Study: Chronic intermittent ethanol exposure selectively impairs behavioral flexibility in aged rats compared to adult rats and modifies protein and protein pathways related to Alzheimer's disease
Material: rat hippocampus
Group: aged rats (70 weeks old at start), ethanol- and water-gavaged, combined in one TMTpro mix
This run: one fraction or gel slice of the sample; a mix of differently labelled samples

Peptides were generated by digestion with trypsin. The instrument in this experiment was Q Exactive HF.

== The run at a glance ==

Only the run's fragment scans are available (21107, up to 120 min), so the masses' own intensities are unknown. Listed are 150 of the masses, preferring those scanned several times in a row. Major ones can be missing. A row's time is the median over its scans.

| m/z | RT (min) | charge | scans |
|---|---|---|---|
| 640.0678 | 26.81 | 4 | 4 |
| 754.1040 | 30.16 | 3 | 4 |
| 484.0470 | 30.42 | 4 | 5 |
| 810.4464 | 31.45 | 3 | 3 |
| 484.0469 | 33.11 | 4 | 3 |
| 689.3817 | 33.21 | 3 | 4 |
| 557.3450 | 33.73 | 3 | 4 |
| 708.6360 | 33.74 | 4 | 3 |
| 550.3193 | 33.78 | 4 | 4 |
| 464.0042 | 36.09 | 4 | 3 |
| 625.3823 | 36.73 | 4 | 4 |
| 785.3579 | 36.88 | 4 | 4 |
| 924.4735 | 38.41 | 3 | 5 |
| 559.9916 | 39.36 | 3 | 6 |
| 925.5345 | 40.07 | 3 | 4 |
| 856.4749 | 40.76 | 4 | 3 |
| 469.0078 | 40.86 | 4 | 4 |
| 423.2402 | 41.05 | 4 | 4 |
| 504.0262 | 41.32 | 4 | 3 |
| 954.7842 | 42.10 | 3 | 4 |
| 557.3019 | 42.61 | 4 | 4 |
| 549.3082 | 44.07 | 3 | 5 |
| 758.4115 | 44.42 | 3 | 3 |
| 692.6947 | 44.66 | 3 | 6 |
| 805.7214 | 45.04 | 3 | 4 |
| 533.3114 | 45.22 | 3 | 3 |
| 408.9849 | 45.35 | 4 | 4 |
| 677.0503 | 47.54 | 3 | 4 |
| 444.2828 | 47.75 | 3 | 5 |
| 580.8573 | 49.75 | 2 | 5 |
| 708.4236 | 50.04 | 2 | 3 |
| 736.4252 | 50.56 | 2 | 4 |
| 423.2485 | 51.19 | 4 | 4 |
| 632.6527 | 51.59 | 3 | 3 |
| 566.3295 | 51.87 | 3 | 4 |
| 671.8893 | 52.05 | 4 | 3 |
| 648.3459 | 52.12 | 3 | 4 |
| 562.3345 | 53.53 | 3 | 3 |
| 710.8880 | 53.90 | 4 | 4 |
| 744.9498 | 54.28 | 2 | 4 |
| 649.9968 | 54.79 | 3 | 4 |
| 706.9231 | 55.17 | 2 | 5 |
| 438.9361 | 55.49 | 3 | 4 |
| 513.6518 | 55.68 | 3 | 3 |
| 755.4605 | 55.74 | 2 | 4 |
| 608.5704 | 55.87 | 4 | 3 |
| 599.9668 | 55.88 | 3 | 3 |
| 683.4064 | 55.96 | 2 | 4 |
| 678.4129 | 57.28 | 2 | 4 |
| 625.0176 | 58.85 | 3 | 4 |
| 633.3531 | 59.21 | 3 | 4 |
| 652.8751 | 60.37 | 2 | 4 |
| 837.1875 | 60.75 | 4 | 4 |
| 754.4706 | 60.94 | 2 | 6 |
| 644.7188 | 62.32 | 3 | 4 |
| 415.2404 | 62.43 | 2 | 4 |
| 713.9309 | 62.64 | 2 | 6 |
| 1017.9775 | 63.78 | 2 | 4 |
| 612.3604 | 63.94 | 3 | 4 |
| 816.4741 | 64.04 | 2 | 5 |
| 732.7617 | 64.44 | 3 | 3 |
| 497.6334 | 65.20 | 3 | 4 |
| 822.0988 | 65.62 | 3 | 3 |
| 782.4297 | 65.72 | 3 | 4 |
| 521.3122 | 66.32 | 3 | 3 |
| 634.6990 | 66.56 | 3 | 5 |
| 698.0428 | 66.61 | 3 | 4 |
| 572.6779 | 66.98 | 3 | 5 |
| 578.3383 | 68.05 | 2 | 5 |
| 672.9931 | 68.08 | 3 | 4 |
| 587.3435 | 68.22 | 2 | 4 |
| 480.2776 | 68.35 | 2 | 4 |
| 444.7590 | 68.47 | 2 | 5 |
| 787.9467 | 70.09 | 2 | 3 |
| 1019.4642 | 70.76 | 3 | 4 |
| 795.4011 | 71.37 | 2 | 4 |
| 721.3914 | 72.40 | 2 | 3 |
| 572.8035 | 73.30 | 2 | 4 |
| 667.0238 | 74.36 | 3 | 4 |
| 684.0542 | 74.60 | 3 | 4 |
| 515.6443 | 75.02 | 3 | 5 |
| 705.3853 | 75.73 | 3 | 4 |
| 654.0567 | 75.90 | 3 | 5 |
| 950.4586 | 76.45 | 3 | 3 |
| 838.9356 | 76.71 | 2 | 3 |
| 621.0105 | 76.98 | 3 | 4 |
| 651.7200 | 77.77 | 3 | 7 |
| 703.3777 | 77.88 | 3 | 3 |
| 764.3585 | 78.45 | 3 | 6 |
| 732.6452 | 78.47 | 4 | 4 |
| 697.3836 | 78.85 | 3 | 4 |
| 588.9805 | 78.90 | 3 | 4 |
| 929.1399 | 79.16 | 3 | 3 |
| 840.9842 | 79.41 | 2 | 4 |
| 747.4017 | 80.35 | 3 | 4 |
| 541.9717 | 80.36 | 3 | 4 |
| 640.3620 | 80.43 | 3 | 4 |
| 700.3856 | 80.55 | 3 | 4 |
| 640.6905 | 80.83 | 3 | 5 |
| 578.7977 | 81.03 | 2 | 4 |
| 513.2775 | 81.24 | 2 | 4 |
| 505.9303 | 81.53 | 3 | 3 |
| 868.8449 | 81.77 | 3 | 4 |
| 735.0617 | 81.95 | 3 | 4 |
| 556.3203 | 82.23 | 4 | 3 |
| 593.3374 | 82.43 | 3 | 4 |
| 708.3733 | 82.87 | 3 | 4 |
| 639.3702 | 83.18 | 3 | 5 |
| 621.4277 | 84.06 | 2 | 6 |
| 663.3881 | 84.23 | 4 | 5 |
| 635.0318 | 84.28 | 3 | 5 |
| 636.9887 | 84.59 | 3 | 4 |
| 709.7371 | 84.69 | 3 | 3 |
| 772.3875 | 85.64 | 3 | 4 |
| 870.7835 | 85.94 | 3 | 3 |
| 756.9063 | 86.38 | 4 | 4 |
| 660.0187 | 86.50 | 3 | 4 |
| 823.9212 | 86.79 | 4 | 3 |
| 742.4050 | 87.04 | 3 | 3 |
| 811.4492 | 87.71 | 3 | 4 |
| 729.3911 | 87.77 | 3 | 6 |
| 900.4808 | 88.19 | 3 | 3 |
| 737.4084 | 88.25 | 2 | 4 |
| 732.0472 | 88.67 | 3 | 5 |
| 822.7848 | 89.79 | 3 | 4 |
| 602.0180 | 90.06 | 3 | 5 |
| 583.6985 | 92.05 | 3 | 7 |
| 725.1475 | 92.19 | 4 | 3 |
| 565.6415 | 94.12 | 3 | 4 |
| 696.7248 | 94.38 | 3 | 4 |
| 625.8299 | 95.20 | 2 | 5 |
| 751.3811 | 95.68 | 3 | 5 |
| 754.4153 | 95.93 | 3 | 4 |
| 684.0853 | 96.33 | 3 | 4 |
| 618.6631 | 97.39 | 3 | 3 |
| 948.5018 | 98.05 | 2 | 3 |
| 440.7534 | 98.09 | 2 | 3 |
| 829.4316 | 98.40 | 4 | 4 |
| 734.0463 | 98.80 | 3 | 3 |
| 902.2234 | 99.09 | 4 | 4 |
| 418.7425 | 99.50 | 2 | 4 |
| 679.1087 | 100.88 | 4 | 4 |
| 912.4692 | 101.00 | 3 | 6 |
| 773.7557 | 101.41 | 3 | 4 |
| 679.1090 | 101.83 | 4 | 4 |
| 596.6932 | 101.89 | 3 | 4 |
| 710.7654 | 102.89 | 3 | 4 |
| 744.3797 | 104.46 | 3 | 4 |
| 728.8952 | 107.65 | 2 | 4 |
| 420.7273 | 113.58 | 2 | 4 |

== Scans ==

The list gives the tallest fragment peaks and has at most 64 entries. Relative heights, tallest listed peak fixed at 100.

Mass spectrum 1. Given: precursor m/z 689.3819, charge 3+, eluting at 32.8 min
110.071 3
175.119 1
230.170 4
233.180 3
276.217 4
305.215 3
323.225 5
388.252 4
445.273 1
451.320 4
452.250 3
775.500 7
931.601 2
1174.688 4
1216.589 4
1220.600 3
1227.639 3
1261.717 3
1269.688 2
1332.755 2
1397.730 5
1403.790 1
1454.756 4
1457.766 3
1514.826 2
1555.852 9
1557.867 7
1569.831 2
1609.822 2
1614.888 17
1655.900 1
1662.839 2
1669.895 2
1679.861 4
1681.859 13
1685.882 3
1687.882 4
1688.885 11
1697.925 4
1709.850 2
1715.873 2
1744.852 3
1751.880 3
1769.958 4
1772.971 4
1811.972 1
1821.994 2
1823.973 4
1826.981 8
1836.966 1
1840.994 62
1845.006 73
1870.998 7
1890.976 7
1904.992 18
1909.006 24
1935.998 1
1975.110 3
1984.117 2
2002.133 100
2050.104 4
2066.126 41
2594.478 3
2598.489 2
Fragment annotation: 451.320 -> y1, 775.500 -> y4, 388.252 -> y4^2, 931.601 -> y5, 1174.688 -> y8, 1261.717 -> y9, 1332.755 -> y10, 1403.790 -> y11, 1557.867 -> y13, 1614.888 -> y14, 452.250 -> b1, 445.273 -> b2-CH4SO, 1227.639 -> b11-CH4SO, 2066.126 -> prec, 305.215 -> cleaved tag
Possible peptides:
- [TMTpro]-M[Oxidation]GPGAASGGERPNLK[TMTpro], fairly high, 90%
Protein: Ras-related protein Rab-1B (Rab1b, P10536)

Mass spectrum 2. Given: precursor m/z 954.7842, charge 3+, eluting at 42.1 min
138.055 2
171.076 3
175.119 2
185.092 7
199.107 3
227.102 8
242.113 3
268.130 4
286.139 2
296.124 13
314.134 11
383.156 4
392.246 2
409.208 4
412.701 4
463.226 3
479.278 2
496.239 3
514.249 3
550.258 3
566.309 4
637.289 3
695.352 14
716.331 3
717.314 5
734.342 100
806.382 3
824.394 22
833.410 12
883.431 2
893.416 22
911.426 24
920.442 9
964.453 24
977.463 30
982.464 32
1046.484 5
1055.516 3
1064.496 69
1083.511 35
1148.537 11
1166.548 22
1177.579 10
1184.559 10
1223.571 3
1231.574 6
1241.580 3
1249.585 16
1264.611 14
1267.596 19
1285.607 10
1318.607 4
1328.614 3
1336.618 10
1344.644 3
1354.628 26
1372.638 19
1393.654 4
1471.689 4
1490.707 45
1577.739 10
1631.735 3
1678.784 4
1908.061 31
Fragment annotation: 175.119 -> y1, 463.226 -> y5, 550.258 -> y6, 637.289 -> y7, 734.342 -> y8, 833.410 -> y9, 920.442 -> y10, 977.463 -> y11, 1064.496 -> y12, 1177.579 -> y13, 1264.611 -> y14, 1393.654 -> y15, 1490.707 -> y16, 1577.739 -> y17, 1678.784 -> y18, 392.246 -> b1, 479.278 -> b2, 566.309 -> b3, 695.352 -> b4, 824.394 -> b5, 911.426 -> b6, 982.464 -> b7, 1083.511 -> b8, 1184.559 -> b9, 1285.607 -> b10, 1372.638 -> b11, 716.331 -> y8-H2O, 717.314 -> y8-NH3, 1046.484 -> y12-H2O, 806.382 -> b5-H2O, 893.416 -> b6-H2O, 964.453 -> b7-H2O, 1166.548 -> b9-H2O, 1267.596 -> b10-H2O, 1354.628 -> b11-H2O, 883.431 -> a6, 1055.516 -> a8, 1344.644 -> a11, 185.092 -> int SP, 199.107 -> int PE-CO, 227.102 -> int PE, 268.130 -> int TSP-H2O, 286.139 -> int TSP, 296.124 -> int SPE-H2O, 314.134 -> int SPE, 514.249 -> int PESIS
Possible peptides:
- [TMTpro]-SSSEESATTTSPESISGSVPSSGSSGR, high, 99%
Protein: UV excision repair protein RAD23 (Rad23a, A6IY71)

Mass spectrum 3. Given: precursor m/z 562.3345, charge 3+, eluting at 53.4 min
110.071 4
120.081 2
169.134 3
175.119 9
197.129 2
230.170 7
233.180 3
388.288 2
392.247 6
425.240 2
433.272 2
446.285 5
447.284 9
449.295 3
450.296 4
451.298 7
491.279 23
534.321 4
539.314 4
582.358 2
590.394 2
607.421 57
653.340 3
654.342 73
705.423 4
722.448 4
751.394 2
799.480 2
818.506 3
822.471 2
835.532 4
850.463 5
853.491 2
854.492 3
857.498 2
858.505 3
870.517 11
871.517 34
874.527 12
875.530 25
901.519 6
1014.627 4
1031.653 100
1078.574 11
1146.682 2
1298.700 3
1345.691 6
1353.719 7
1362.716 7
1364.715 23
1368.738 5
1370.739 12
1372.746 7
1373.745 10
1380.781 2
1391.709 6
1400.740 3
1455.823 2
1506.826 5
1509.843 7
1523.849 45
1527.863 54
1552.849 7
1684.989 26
Fragment annotation: 175.119 -> y1, 607.421 -> y2, 722.448 -> y3, 835.532 -> y4, 1031.653 -> y6, 1146.682 -> y7, 392.247 -> b1, 539.314 -> b2, 654.342 -> b3, 751.394 -> b4, 850.463 -> b5, 1078.574 -> b7, 590.394 -> y2-NH3, 705.423 -> y3-NH3, 818.506 -> y4-NH3, 1014.627 -> y6-NH3, 822.471 -> a5, 1684.989 -> prec, 169.134 -> int PV-CO, 197.129 -> int PV, 425.240 -> int DPVL, 120.081 -> immonium F
Possible peptides:
- [TMTpro]-SFDPVLDK[TMTpro]R, high, 99%
Protein: Ubiquinone biosynthesis O-methyltransferase, mitochondrial (Coq3, Q63159)

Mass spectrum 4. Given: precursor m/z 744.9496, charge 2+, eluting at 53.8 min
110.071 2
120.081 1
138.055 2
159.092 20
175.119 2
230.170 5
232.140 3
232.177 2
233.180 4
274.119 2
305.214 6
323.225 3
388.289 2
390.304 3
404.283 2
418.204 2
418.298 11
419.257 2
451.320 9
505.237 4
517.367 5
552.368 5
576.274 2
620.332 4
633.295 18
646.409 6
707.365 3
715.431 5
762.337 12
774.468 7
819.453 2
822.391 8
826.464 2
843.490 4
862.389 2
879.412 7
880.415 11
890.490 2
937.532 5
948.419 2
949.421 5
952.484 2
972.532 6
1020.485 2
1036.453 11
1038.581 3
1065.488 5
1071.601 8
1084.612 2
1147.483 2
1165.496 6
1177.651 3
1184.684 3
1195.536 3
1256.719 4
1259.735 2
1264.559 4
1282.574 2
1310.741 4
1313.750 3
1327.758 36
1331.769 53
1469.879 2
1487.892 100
Fragment annotation: 451.320 -> y1, 552.368 -> y2, 715.431 -> y3, 843.490 -> y4, 972.532 -> y5, 1071.601 -> y6, 418.298 -> b1, 517.367 -> b2, 646.409 -> b3, 774.468 -> b4, 937.532 -> b5, 1038.581 -> b6, 826.464 -> y4-NH3, 390.304 -> a1, 305.214 -> cleaved tag
Possible peptides:
- [TMTpro]-LVEQYTK[TMTpro], high, 99%
Protein: Splicing factor 3A subunit 1 (Sf3a1, D3ZQM0)
Probable co-eluting peptide: [TMTpro]-NSNSDGWESWEGASGEGR [z=3] - 175.119 -> y1, 232.140 -> y2, 418.204 -> y4, 505.237 -> y5, 576.274 -> y6, 620.332 -> b3, 633.295 -> y7, 707.365 -> b4, 762.337 -> y8, 822.391 -> b5, 879.412 -> b6, 948.419 -> y9, 1065.488 -> b7

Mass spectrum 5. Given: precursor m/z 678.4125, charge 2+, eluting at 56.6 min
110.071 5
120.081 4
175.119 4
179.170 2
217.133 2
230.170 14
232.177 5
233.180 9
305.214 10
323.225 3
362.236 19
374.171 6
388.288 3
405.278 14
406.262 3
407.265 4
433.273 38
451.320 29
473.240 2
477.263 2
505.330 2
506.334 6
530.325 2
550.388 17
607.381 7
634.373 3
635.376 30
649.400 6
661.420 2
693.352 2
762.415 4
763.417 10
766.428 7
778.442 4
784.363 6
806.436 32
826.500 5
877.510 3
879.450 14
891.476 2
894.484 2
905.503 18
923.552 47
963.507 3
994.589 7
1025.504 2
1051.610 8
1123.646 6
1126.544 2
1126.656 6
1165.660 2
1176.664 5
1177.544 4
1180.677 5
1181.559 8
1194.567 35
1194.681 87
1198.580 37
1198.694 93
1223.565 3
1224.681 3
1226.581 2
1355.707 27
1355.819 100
Fragment annotation: 451.320 -> y1, 550.388 -> y2, 826.500 -> y4, 923.552 -> y5, 994.589 -> y6, 362.236 -> b1, 433.273 -> b2, 530.325 -> b3, 806.436 -> b5, 905.503 -> b6, 661.420 -> y3-H2O, 405.278 -> a2, 778.442 -> a5, 877.510 -> a6, 1355.819 -> prec, 374.171 -> int PFE, 473.240 -> int PFEV, 120.081 -> immonium F, 305.214 -> cleaved tag
Possible peptides:
- [TMTpro]-GAPFEVK[TMTpro], high, 98%
Protein: Aminoacyl tRNA synthetase complex-interacting multifunctional protein 1 (Aimp1, Q4G079)

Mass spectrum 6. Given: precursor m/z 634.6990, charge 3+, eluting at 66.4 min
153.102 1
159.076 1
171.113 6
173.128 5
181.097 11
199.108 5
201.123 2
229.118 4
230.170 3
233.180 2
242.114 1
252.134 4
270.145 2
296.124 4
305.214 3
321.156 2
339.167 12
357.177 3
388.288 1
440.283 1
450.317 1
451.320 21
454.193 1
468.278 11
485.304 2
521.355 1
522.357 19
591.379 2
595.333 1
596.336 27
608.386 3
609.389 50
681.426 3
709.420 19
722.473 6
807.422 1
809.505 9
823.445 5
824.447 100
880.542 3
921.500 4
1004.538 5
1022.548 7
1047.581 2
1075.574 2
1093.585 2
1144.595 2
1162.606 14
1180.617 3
Fragment annotation: 451.320 -> y1, 522.357 -> y2, 609.389 -> y3, 722.473 -> y4, 809.505 -> y5, 880.542 -> y6, 468.278 -> b1, 596.336 -> b2, 709.420 -> b3, 824.447 -> b4, 921.500 -> b5, 1022.548 -> b6, 1093.585 -> b7, 1180.617 -> b8, 591.379 -> y3-H2O, 807.422 -> b4-NH3, 1004.538 -> b6-H2O, 1075.574 -> b7-H2O, 1162.606 -> b8-H2O, 440.283 -> a1, 681.426 -> a3, 159.076 -> int AS, 171.113 -> int PT-CO, 173.128 -> int SI-CO, 181.097 -> int PT-H2O, 199.108 -> int PT, 201.123 -> int SI, 229.118 -> int LD, 252.134 -> int PTA-H2O, 270.145 -> int PTA, 357.177 -> int QLD, 305.214 -> cleaved tag
Possible peptides:
- [TMTpro]-YQLDPTASISAK[TMTpro], high, 99%
Protein: Non-selective voltage-gated ion channel VDAC2 (Vdac2, P81155)

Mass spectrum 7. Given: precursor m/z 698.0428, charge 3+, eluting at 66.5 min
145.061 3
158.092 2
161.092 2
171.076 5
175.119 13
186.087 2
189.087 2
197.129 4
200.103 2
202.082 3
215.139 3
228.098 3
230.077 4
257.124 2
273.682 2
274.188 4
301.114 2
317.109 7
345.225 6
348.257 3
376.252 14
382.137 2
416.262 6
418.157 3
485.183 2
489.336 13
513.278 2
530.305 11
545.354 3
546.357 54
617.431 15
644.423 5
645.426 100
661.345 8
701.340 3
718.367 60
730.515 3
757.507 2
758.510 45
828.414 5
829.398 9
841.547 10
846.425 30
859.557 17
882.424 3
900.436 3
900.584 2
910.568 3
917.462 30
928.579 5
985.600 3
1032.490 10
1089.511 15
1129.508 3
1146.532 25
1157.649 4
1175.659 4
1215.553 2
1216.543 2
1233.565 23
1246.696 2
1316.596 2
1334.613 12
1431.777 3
Fragment annotation: 175.119 -> y1, 274.188 -> y2, 345.225 -> y3, 416.262 -> y4, 530.305 -> y5, 661.345 -> y6, 718.367 -> y7, 846.425 -> y8, 917.462 -> y9, 1032.490 -> y10, 1089.511 -> y11, 1146.532 -> y12, 1233.565 -> y13, 1334.613 -> y14, 376.252 -> b1, 489.336 -> b2, 546.357 -> b3, 645.426 -> b4, 758.510 -> b5, 859.557 -> b6, 1175.659 -> b10, 1246.696 -> b11, 1431.777 -> b13, 158.092 -> y1-NH3, 513.278 -> y5-NH3, 701.340 -> y7-NH3, 829.398 -> y8-NH3, 900.436 -> y9-NH3, 1129.508 -> y12-NH3, 1215.553 -> y13-H2O, 1216.543 -> y13-NH3, 1316.596 -> y14-H2O, 841.547 -> b6-H2O, 928.579 -> b7-H2O, 985.600 -> b8-H2O, 1157.649 -> b10-H2O, 348.257 -> a1, 617.431 -> a4, 730.515 -> a5, 145.061 -> int SG, 161.092 -> int TS-CO, 171.076 -> int TS-H2O, 186.087 -> int QG, 189.087 -> int TS, 197.129 -> int LT-H2O, 200.103 -> int AQ, 202.082 -> int SGG, 215.139 -> int LT, 230.077 -> int GGD, 257.124 -> int AQG, 301.114 -> int GGDA, 317.109 -> int SGGD
Possible peptides:
- [TMTpro]-AIGVLTSGGDAQGMNAAVR, high, 99%
Protein: ATP-dependent 6-phosphofructokinase, platelet type (Pfkp, P47860) (or a close relative)

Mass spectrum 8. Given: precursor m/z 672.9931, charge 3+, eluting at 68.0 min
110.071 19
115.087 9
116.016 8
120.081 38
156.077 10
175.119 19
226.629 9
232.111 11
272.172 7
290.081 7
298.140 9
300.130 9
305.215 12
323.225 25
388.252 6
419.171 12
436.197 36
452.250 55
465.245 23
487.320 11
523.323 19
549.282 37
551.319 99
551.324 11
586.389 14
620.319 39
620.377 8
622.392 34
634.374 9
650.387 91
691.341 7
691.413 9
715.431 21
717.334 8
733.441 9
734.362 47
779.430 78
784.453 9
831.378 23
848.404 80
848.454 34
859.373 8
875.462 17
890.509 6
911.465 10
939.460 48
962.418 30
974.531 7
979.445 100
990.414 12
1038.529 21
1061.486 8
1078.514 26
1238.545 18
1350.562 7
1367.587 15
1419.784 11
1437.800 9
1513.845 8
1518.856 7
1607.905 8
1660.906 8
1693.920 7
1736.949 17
Fragment annotation: 175.119 -> y1, 436.197 -> y3, 549.282 -> y4, 620.319 -> y5, 734.362 -> y6, 848.404 -> y7, 979.445 -> y8, 1078.514 -> y9, 1238.545 -> y10, 1367.587 -> y11, 452.250 -> b1, 551.319 -> b2, 650.387 -> b3, 779.430 -> b4, 939.460 -> b5, 1038.529 -> b6, 419.171 -> y3-NH3, 717.334 -> y6-NH3, 831.378 -> y7-NH3, 962.418 -> y8-NH3, 1061.486 -> y9-NH3, 1350.562 -> y11-NH3, 487.320 -> b2-CH4SO, 586.389 -> b3-CH4SO, 715.431 -> b4-CH4SO, 875.462 -> b5-CH4SO, 974.531 -> b6-CH4SO, 523.323 -> a2, 622.392 -> a3, 911.465 -> a5, 290.081 -> int EC[Carbamidomethyl], 300.130 -> int NNA, 305.215 -> cleaved tag
Possible peptides:
- [TMTpro]-M[Oxidation]VVEC[Carbamidomethyl]VMNNAIC[Carbamidomethyl]TR, high, 99%
Protein: Fatty acid-binding protein 5 (Fabp5, P55053)

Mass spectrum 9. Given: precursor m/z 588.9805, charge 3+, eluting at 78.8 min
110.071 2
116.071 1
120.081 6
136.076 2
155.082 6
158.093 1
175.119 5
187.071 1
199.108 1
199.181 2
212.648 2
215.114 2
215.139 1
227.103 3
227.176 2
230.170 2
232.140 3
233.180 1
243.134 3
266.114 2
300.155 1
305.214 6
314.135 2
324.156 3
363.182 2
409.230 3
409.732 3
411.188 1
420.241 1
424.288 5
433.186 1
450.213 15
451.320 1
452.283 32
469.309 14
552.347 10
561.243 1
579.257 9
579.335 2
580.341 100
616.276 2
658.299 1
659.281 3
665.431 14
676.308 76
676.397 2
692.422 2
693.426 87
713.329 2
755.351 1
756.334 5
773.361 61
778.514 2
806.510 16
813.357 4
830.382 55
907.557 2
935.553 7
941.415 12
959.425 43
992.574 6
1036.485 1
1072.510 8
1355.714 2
Fragment annotation: 175.119 -> y1, 232.140 -> y2, 363.182 -> y3, 450.213 -> y4, 579.257 -> y5, 676.308 -> y6, 773.361 -> y7, 830.382 -> y8, 959.425 -> y9, 1072.510 -> y10, 452.283 -> b1, 580.341 -> b2, 693.426 -> b3, 806.510 -> b4, 935.553 -> b5, 992.574 -> b6, 158.093 -> y1-NH3, 215.114 -> y2-NH3, 433.186 -> y4-NH3, 561.243 -> y5-H2O, 658.299 -> y6-H2O, 659.281 -> y6-NH3, 755.351 -> y7-H2O, 756.334 -> y7-NH3, 813.357 -> y8-NH3, 941.415 -> y9-H2O, 676.397 -> b3-NH3, 424.288 -> a1, 552.347 -> a2, 665.431 -> a3, 778.514 -> a4, 907.557 -> a5, 155.082 -> int GP, 187.071 -> int EG, 199.108 -> int PE-CO, 199.181 -> int LL-CO, 215.139 -> int LE-CO, 227.103 -> int PE, 227.176 -> int LL, 243.134 -> int LE, 300.155 -> int LEG, 314.135 -> int PES, 324.156 -> int PPE, 411.188 -> int PPES, 120.081 -> immonium F, 305.214 -> cleaved tag
Possible peptides:
- [TMTpro]-FQLLEGPPESMGR, high, 99%
Protein: Rab GDP dissociation inhibitor alpha (Gdi1, P50398)

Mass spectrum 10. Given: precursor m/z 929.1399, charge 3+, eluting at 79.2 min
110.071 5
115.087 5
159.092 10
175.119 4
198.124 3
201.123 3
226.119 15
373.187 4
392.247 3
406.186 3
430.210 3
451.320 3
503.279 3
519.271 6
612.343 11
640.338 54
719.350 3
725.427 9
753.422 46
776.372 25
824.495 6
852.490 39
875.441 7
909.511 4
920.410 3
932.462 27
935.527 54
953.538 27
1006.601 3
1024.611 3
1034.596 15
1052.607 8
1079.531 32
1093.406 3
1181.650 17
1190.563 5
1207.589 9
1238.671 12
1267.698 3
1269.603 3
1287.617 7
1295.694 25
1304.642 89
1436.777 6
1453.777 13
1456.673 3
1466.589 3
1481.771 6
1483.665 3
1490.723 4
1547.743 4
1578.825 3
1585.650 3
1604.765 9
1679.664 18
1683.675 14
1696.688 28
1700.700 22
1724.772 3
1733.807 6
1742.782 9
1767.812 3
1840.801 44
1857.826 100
Fragment annotation: 175.119 -> y1, 406.186 -> y3, 519.271 -> y4, 719.350 -> y6, 776.372 -> y7, 875.441 -> y8, 932.462 -> y9, 1079.531 -> y10, 1207.589 -> y11, 1304.642 -> y12, 1490.723 -> y13, 1547.743 -> y14, 1604.765 -> y15, 1733.807 -> y16, 503.279 -> b2, 640.338 -> b3, 753.422 -> b4, 852.490 -> b5, 953.538 -> b6, 1052.607 -> b7, 1181.650 -> b8, 1238.671 -> b9, 1295.694 -> b10, 1481.771 -> b11, 1578.825 -> b12, 1287.617 -> y12-NH3, 935.527 -> b6-H2O, 1034.596 -> b7-H2O, 612.343 -> a3, 725.427 -> a4, 824.495 -> a5, 1024.611 -> a7, 1267.698 -> a10, 1453.777 -> a11, 198.124 -> int PQ-CO, 201.123 -> int VT, 226.119 -> int PQ, 373.187 -> int PQF, 430.210 -> int PQFG, 110.071 -> immonium H, 159.092 -> immonium W
Possible peptides:
- [TMTpro]-TN[Ammonia-loss]HLVTVEGGWPQFGVGAEIC[Carbamidomethyl]AR, low, 60%
Protein: Pyruvate dehydrogenase E1 component subunit beta, mitochondrial (Pdhb, P49432), if the peptide is right

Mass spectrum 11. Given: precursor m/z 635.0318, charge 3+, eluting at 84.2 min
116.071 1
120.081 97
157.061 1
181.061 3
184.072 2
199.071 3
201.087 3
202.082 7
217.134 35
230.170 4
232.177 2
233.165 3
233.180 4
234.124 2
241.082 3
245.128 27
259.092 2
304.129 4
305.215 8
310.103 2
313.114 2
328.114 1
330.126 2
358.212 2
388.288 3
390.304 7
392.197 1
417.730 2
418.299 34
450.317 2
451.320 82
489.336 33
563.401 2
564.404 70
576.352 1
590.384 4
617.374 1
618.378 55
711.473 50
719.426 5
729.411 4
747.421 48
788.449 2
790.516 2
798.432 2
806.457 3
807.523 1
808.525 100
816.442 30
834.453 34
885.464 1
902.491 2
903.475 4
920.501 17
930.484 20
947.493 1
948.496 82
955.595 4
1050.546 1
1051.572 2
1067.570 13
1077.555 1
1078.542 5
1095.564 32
Fragment annotation: 451.320 -> y1, 564.404 -> y2, 711.473 -> y3, 808.525 -> y4, 955.595 -> y5, 418.299 -> b1, 489.336 -> b2, 618.378 -> b3, 747.421 -> b4, 834.453 -> b5, 948.496 -> b6, 1095.564 -> b7, 790.516 -> y4-H2O, 729.411 -> b4-H2O, 816.442 -> b5-H2O, 930.484 -> b6-H2O, 1077.555 -> b7-H2O, 1078.542 -> b7-NH3, 390.304 -> a1, 590.384 -> a3, 719.426 -> a4, 806.457 -> a5, 920.501 -> a6, 1067.570 -> a7, 184.072 -> int SN-H2O, 201.087 -> int AE, 202.082 -> int SN, 217.134 -> int FP-CO, 241.082 -> int EE-H2O, 245.128 -> int FP, 259.092 -> int EE, 358.212 -> int PFI, 392.197 -> int FPF, 120.081 -> immonium F, 305.215 -> cleaved tag
Possible peptides:
- [TMTpro]-IAEESNFPFIK[TMTpro], high, 99%
Protein: Vesicle-fusing ATPase (Nsf, Q9QUL6)

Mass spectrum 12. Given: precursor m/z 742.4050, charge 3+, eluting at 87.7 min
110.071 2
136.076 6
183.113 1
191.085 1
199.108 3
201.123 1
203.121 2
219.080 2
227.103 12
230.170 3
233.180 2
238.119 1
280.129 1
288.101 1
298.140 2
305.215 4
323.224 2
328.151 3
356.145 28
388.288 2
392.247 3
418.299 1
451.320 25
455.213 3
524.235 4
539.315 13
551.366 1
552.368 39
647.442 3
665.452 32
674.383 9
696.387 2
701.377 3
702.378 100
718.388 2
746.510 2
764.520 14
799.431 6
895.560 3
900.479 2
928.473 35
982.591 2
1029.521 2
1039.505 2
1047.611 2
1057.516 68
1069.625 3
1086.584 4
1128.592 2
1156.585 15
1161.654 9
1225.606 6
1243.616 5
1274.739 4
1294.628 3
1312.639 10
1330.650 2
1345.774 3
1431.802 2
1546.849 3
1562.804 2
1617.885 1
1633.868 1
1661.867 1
Fragment annotation: 451.320 -> y1, 552.368 -> y2, 665.452 -> y3, 764.520 -> y4, 895.560 -> y5, 982.591 -> y6, 1069.625 -> y7, 392.247 -> b1, 539.315 -> b2, 702.378 -> b3, 799.431 -> b4, 928.473 -> b5, 1057.516 -> b6, 1156.585 -> b7, 1243.616 -> b8, 1330.650 -> b9, 647.442 -> y3-H2O, 746.510 -> y4-H2O, 1039.505 -> b6-H2O, 1225.606 -> b8-H2O, 1312.639 -> b9-H2O, 674.383 -> a3, 900.479 -> a5, 1029.521 -> a6, 1128.592 -> a7, 191.085 -> int SM-CO, 199.108 -> int PE-CO, 219.080 -> int SM, 227.103 -> int PE, 356.145 -> int PEE, 455.213 -> int PEEV, 136.076 -> immonium Y, 305.215 -> cleaved tag
Possible peptides:
- [TMTpro]-SFYPEEVSSMVLTK[TMTpro], high, 99%
Protein: Heat shock cognate 71 kDa protein (Hspa8, P63018)

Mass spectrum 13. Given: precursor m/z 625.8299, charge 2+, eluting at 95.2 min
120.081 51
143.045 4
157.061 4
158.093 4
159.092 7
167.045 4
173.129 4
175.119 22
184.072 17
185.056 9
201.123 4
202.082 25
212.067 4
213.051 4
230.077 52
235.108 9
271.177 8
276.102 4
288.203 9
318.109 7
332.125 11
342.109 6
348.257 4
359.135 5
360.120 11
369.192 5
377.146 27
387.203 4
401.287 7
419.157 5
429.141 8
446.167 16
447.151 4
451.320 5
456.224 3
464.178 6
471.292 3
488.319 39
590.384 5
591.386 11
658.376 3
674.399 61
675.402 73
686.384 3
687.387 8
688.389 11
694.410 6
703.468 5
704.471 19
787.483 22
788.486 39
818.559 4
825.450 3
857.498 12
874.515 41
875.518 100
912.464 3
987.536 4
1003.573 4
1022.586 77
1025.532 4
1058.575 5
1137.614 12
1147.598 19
Fragment annotation: 175.119 -> y1, 288.203 -> y2, 401.287 -> y3, 488.319 -> y4, 674.399 -> y5, 787.483 -> y6, 874.515 -> y7, 230.077 -> b2, 377.146 -> b3, 464.178 -> b4, 158.093 -> y1-NH3, 271.177 -> y2-NH3, 471.292 -> y4-NH3, 1003.573 -> y8-H2O, 212.067 -> b2-H2O, 213.051 -> b2-NH3, 359.135 -> b3-H2O, 360.120 -> b3-NH3, 446.167 -> b4-H2O, 447.151 -> b4-NH3, 202.082 -> a2, 173.129 -> int SI-CO, 201.123 -> int SI, 235.108 -> int FS, 369.192 -> int SIW-H2O, 387.203 -> int SIW, 120.081 -> immonium F, 159.092 -> immonium W
Possible peptides:
- NDFSIWSILR, high, 99%
Protein: Oxysterol-binding protein-related protein 1 (Osbpl1a, Q8K4M9)

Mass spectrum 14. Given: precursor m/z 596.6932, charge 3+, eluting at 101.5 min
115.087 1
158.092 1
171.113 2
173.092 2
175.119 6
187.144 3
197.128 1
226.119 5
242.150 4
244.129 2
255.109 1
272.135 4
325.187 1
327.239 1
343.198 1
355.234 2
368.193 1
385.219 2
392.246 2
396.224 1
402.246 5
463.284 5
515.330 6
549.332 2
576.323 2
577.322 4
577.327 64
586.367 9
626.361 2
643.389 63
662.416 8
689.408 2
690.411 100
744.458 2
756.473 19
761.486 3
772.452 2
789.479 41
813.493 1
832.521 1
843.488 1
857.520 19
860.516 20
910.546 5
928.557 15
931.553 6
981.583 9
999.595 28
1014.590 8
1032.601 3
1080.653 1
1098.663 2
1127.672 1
Fragment annotation: 175.119 -> y1, 402.246 -> y3, 515.330 -> y4, 586.367 -> y5, 643.389 -> y6, 756.473 -> y7, 857.520 -> y8, 928.557 -> y9, 999.595 -> y10, 1098.663 -> y11, 392.246 -> b1, 463.284 -> b2, 577.327 -> b3, 690.411 -> b4, 789.479 -> b5, 860.516 -> b6, 931.553 -> b7, 1032.601 -> b8, 158.092 -> y1-NH3, 272.135 -> y2-NH3, 385.219 -> y3-NH3, 626.361 -> y6-NH3, 910.546 -> y9-H2O, 981.583 -> y10-H2O, 1080.653 -> y11-H2O, 772.452 -> b5-NH3, 843.488 -> b6-NH3, 1014.590 -> b8-H2O, 1127.672 -> b9-H2O, 549.332 -> a3, 662.416 -> a4, 761.486 -> a5, 832.521 -> a6, 171.113 -> int VA, 173.092 -> int AT, 226.119 -> int AAT-H2O, 242.150 -> int VAA, 244.129 -> int AAT, 343.198 -> int VAAT, 355.234 -> int LVAA
Possible peptides:
- [TMTpro]-SANLVAATLGAILNR, high, 99%
Protein: Hexokinase-1 (Hk1, P05708)

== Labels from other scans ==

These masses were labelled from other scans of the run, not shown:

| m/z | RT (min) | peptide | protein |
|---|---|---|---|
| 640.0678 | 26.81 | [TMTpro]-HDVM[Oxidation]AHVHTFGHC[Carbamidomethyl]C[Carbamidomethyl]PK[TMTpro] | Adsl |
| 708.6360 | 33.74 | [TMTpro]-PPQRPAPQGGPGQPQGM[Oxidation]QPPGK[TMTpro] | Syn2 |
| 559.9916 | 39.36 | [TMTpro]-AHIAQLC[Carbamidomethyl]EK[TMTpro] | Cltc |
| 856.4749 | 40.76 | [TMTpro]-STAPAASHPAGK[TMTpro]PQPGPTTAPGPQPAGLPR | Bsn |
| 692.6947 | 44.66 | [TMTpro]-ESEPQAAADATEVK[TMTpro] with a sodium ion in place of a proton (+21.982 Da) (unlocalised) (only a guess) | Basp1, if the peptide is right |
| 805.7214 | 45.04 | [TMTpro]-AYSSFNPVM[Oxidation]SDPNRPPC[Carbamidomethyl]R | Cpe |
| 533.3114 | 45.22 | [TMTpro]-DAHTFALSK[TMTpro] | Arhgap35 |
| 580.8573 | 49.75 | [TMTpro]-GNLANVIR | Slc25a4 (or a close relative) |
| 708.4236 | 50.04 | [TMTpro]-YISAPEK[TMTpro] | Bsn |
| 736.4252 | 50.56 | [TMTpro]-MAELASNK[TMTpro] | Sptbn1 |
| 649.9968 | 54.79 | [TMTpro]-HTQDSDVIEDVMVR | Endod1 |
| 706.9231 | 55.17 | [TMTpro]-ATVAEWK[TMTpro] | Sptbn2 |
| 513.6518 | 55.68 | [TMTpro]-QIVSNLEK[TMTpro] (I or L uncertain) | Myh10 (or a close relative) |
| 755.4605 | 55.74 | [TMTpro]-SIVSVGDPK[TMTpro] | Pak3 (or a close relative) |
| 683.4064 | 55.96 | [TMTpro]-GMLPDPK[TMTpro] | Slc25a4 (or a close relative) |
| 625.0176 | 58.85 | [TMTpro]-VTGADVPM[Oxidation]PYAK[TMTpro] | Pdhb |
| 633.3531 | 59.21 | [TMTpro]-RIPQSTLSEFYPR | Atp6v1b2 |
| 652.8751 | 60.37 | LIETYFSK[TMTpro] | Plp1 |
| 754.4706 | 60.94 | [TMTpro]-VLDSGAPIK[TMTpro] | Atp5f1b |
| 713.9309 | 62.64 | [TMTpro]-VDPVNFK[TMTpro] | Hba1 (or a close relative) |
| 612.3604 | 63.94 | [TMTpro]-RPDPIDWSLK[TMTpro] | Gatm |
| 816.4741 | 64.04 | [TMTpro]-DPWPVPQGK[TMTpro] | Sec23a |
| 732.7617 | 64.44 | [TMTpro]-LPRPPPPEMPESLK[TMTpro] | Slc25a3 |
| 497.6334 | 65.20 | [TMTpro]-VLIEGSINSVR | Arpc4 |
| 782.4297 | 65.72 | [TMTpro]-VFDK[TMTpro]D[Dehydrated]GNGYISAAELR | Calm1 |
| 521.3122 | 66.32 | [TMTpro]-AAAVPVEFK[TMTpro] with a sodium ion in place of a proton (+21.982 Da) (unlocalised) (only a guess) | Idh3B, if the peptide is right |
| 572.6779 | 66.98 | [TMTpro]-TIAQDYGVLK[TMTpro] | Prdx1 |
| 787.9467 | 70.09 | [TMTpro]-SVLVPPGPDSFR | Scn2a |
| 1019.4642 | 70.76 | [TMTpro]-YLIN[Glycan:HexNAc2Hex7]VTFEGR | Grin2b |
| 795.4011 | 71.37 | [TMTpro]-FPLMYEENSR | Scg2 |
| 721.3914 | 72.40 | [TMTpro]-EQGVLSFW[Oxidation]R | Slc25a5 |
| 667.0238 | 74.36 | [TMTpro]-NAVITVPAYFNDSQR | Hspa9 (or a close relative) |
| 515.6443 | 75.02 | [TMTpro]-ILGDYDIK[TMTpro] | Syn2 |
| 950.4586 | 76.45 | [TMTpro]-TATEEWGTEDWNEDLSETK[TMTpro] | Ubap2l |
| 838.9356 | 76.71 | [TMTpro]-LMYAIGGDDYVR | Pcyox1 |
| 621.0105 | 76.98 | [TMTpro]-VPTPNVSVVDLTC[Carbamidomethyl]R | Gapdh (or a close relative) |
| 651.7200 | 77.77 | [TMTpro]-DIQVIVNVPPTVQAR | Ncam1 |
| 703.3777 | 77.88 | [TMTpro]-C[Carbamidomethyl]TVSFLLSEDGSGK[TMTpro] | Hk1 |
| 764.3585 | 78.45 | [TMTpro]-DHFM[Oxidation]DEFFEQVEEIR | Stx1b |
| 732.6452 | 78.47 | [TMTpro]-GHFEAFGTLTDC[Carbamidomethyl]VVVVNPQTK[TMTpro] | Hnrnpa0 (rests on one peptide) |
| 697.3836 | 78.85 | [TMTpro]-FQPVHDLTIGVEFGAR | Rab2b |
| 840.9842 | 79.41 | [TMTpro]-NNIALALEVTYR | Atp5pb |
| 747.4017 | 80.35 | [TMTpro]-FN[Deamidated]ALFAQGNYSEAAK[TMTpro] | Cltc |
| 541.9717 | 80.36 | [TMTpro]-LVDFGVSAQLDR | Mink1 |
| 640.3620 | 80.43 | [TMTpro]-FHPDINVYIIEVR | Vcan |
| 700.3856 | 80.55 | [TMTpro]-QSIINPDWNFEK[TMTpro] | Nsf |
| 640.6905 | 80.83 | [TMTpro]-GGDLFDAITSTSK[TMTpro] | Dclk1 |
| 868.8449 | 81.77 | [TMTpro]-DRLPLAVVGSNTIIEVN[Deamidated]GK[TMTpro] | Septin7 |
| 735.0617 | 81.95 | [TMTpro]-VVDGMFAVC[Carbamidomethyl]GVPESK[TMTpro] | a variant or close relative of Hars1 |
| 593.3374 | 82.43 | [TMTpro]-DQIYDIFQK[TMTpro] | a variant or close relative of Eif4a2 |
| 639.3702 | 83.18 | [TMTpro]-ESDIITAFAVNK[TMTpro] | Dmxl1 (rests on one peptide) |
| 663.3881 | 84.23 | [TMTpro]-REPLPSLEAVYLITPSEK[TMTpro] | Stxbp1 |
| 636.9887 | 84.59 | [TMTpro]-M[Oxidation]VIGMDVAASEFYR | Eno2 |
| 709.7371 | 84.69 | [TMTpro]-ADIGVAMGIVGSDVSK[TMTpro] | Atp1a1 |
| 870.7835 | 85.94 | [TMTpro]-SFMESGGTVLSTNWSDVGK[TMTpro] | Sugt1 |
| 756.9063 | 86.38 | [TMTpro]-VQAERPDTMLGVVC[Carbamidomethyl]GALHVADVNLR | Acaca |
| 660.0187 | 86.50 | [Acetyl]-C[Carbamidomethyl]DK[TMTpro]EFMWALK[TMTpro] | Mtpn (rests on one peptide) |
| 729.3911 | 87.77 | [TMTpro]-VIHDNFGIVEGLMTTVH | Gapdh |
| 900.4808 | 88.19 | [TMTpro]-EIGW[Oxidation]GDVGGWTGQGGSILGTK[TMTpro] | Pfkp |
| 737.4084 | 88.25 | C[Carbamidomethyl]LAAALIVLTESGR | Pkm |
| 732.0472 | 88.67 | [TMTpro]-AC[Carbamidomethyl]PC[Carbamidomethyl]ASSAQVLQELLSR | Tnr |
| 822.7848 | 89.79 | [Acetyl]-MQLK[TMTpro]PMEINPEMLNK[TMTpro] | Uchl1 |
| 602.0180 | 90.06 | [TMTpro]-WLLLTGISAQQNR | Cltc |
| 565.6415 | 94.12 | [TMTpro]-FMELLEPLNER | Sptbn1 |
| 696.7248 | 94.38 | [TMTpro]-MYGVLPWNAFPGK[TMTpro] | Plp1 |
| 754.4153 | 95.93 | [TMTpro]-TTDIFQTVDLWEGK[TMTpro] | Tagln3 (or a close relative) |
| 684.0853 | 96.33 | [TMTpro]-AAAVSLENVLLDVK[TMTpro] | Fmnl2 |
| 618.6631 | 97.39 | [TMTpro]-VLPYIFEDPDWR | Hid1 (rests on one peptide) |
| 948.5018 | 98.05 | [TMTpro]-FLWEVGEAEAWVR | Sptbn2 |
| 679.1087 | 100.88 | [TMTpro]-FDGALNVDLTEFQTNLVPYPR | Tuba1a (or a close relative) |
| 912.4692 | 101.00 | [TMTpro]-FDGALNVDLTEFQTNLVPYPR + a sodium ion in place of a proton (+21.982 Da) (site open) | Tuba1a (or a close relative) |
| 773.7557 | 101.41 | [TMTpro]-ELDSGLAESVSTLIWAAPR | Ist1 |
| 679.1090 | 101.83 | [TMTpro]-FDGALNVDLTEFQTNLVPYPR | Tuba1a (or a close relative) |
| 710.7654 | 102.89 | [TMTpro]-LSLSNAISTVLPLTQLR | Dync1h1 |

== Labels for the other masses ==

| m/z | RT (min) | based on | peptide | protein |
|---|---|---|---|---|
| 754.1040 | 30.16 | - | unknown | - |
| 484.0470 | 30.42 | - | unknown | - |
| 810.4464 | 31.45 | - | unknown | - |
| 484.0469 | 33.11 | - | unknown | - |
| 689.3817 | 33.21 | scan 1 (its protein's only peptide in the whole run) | [TMTpro]-M[Oxidation]GPGAASGGERPNLK[TMTpro] | Rab1b (rests on one peptide) |
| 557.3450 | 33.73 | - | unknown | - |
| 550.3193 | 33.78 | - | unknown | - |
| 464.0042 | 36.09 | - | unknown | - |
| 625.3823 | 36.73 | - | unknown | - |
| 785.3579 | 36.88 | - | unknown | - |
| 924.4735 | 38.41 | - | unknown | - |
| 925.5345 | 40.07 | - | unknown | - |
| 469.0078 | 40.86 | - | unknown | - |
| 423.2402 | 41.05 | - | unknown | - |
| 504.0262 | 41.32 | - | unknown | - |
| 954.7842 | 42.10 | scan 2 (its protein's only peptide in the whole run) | [TMTpro]-SSSEESATTTSPESISGSVPSSGSSGR | Rad23a (rests on one peptide) |
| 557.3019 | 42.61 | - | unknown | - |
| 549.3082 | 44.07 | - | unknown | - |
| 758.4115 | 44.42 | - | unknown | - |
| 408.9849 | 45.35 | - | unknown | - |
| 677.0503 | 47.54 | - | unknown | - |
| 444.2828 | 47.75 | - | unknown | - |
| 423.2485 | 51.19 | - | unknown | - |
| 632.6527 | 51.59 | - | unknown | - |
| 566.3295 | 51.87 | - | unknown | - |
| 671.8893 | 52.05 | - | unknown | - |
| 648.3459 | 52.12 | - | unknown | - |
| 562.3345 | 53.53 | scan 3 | [TMTpro]-SFDPVLDK[TMTpro]R | Coq3 |
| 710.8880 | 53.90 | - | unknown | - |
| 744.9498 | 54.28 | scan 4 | [TMTpro]-LVEQYTK[TMTpro] | Sf3a1 |
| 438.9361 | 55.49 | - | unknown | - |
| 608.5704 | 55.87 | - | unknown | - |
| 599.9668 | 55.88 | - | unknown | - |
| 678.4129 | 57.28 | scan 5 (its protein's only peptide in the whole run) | [TMTpro]-GAPFEVK[TMTpro] | Aimp1 (rests on one peptide) |
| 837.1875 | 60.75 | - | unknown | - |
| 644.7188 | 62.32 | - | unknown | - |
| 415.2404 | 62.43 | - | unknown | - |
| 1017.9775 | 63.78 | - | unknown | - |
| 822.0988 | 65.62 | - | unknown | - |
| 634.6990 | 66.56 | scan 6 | [TMTpro]-YQLDPTASISAK[TMTpro] | Vdac2 |
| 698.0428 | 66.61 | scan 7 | [TMTpro]-AIGVLTSGGDAQGMNAAVR | Pfkp (or a close relative) |
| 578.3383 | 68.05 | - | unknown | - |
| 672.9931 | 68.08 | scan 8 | [TMTpro]-M[Oxidation]VVEC[Carbamidomethyl]VMNNAIC[Carbamidomethyl]TR | Fabp5 |
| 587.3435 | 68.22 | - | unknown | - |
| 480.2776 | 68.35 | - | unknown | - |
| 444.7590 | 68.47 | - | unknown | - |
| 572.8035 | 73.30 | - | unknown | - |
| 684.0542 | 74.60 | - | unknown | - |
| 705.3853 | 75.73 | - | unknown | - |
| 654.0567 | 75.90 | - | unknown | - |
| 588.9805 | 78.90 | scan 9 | [TMTpro]-FQLLEGPPESMGR | Gdi1 |
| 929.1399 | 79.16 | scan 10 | [TMTpro]-TN[Ammonia-loss]HLVTVEGGWPQFGVGAEIC[Carbamidomethyl]AR (uncertain) | Pdhb, if the peptide is right |
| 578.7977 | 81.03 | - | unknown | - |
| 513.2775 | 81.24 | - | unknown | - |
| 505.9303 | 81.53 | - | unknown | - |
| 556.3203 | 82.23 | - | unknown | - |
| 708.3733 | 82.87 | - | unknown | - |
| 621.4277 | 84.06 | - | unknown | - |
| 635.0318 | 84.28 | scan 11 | [TMTpro]-IAEESNFPFIK[TMTpro] | Nsf |
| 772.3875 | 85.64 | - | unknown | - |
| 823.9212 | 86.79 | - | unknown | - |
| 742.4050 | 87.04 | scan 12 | [TMTpro]-SFYPEEVSSMVLTK[TMTpro] | Hspa8 |
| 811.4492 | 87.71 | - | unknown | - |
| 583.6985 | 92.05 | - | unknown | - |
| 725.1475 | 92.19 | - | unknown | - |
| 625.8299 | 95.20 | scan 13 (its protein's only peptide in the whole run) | NDFSIWSILR | Osbpl1a (rests on one peptide) |
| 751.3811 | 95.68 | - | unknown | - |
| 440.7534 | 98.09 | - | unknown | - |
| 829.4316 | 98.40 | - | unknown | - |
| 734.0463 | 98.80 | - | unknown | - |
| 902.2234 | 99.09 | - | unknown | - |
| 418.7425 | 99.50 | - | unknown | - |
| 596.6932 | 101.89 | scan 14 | [TMTpro]-SANLVAATLGAILNR | Hk1 |
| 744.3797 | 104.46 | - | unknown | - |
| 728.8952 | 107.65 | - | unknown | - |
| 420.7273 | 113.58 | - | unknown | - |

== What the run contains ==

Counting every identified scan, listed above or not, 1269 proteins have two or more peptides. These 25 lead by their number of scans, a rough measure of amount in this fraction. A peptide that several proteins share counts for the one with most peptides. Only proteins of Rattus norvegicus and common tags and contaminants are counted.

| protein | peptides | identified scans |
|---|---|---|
| Tubulin alpha-1A chain (Tuba1a, P68370) (or a close relative) | 24 | 77 |
| Gamma-enolase (Eno2, P07323) | 15 | 68 |
| Actin, cytoplasmic 1 (Actb, P60711) | 16 | 60 |
| Cytoplasmic dynein 1 heavy chain 1 (Dync1h1, P38650) | 37 | 58 |
| Clathrin heavy chain 1 (Cltc, P11442) | 24 | 48 |
| Synapsin-1 (Syn1, P09951) | 9 | 44 |
| Heat shock cognate 71 kDa protein (Hspa8, P63018) | 16 | 42 |
| Tubulin beta-2A chain (Tubb2a, P85108) (or a close relative) | 20 | 40 |
| Spectrin alpha chain, non-erythrocytic 1 (Sptan1, P16086) | 26 | 38 |
| Spectrin beta chain (Sptbn1, A6JQC5) | 22 | 38 |
| Glyceraldehyde-3-phosphate dehydrogenase (Gapdh, P04797) | 17 | 35 |
| Microtubule-associated protein 1B (Map1b, P15205) | 17 | 33 |
| 2',3'-cyclic-nucleotide 3'-phosphodiesterase (Cnp, P13233) | 13 | 33 |
| Synapsin-2 (Syn2, Q63537) | 9 | 32 |
| Myelin basic protein (Mbp, P02688) | 7 | 32 |
| Vesicle-fusing ATPase (Nsf, Q9QUL6) | 13 | 31 |
| Spectrin beta chain, non-erythrocytic 2 (Sptbn2, Q9QWN8) | 16 | 30 |
| ATP synthase F(1) complex catalytic subunit beta, mitochondrial (Atp5f1b, P10719) | 15 | 30 |
| Hexokinase-1 (Hk1, P05708) | 15 | 30 |
| Pyruvate kinase PKM (Pkm, P11980) | 8 | 29 |
| Microtubule-associated protein 1A (Map1a, P34926) | 20 | 28 |
| V-type proton ATPase subunit B, brain isoform (Atp6v1b2, P62815) | 12 | 28 |
| Calmodulin-1 (Calm1, P0DP29) | 7 | 27 |
| ADP/ATP translocase 1 (Slc25a4, Q05962) | 11 | 26 |
| Hemoglobin subunit alpha-1/2 (Hba1, P01946) | 10 | 25 |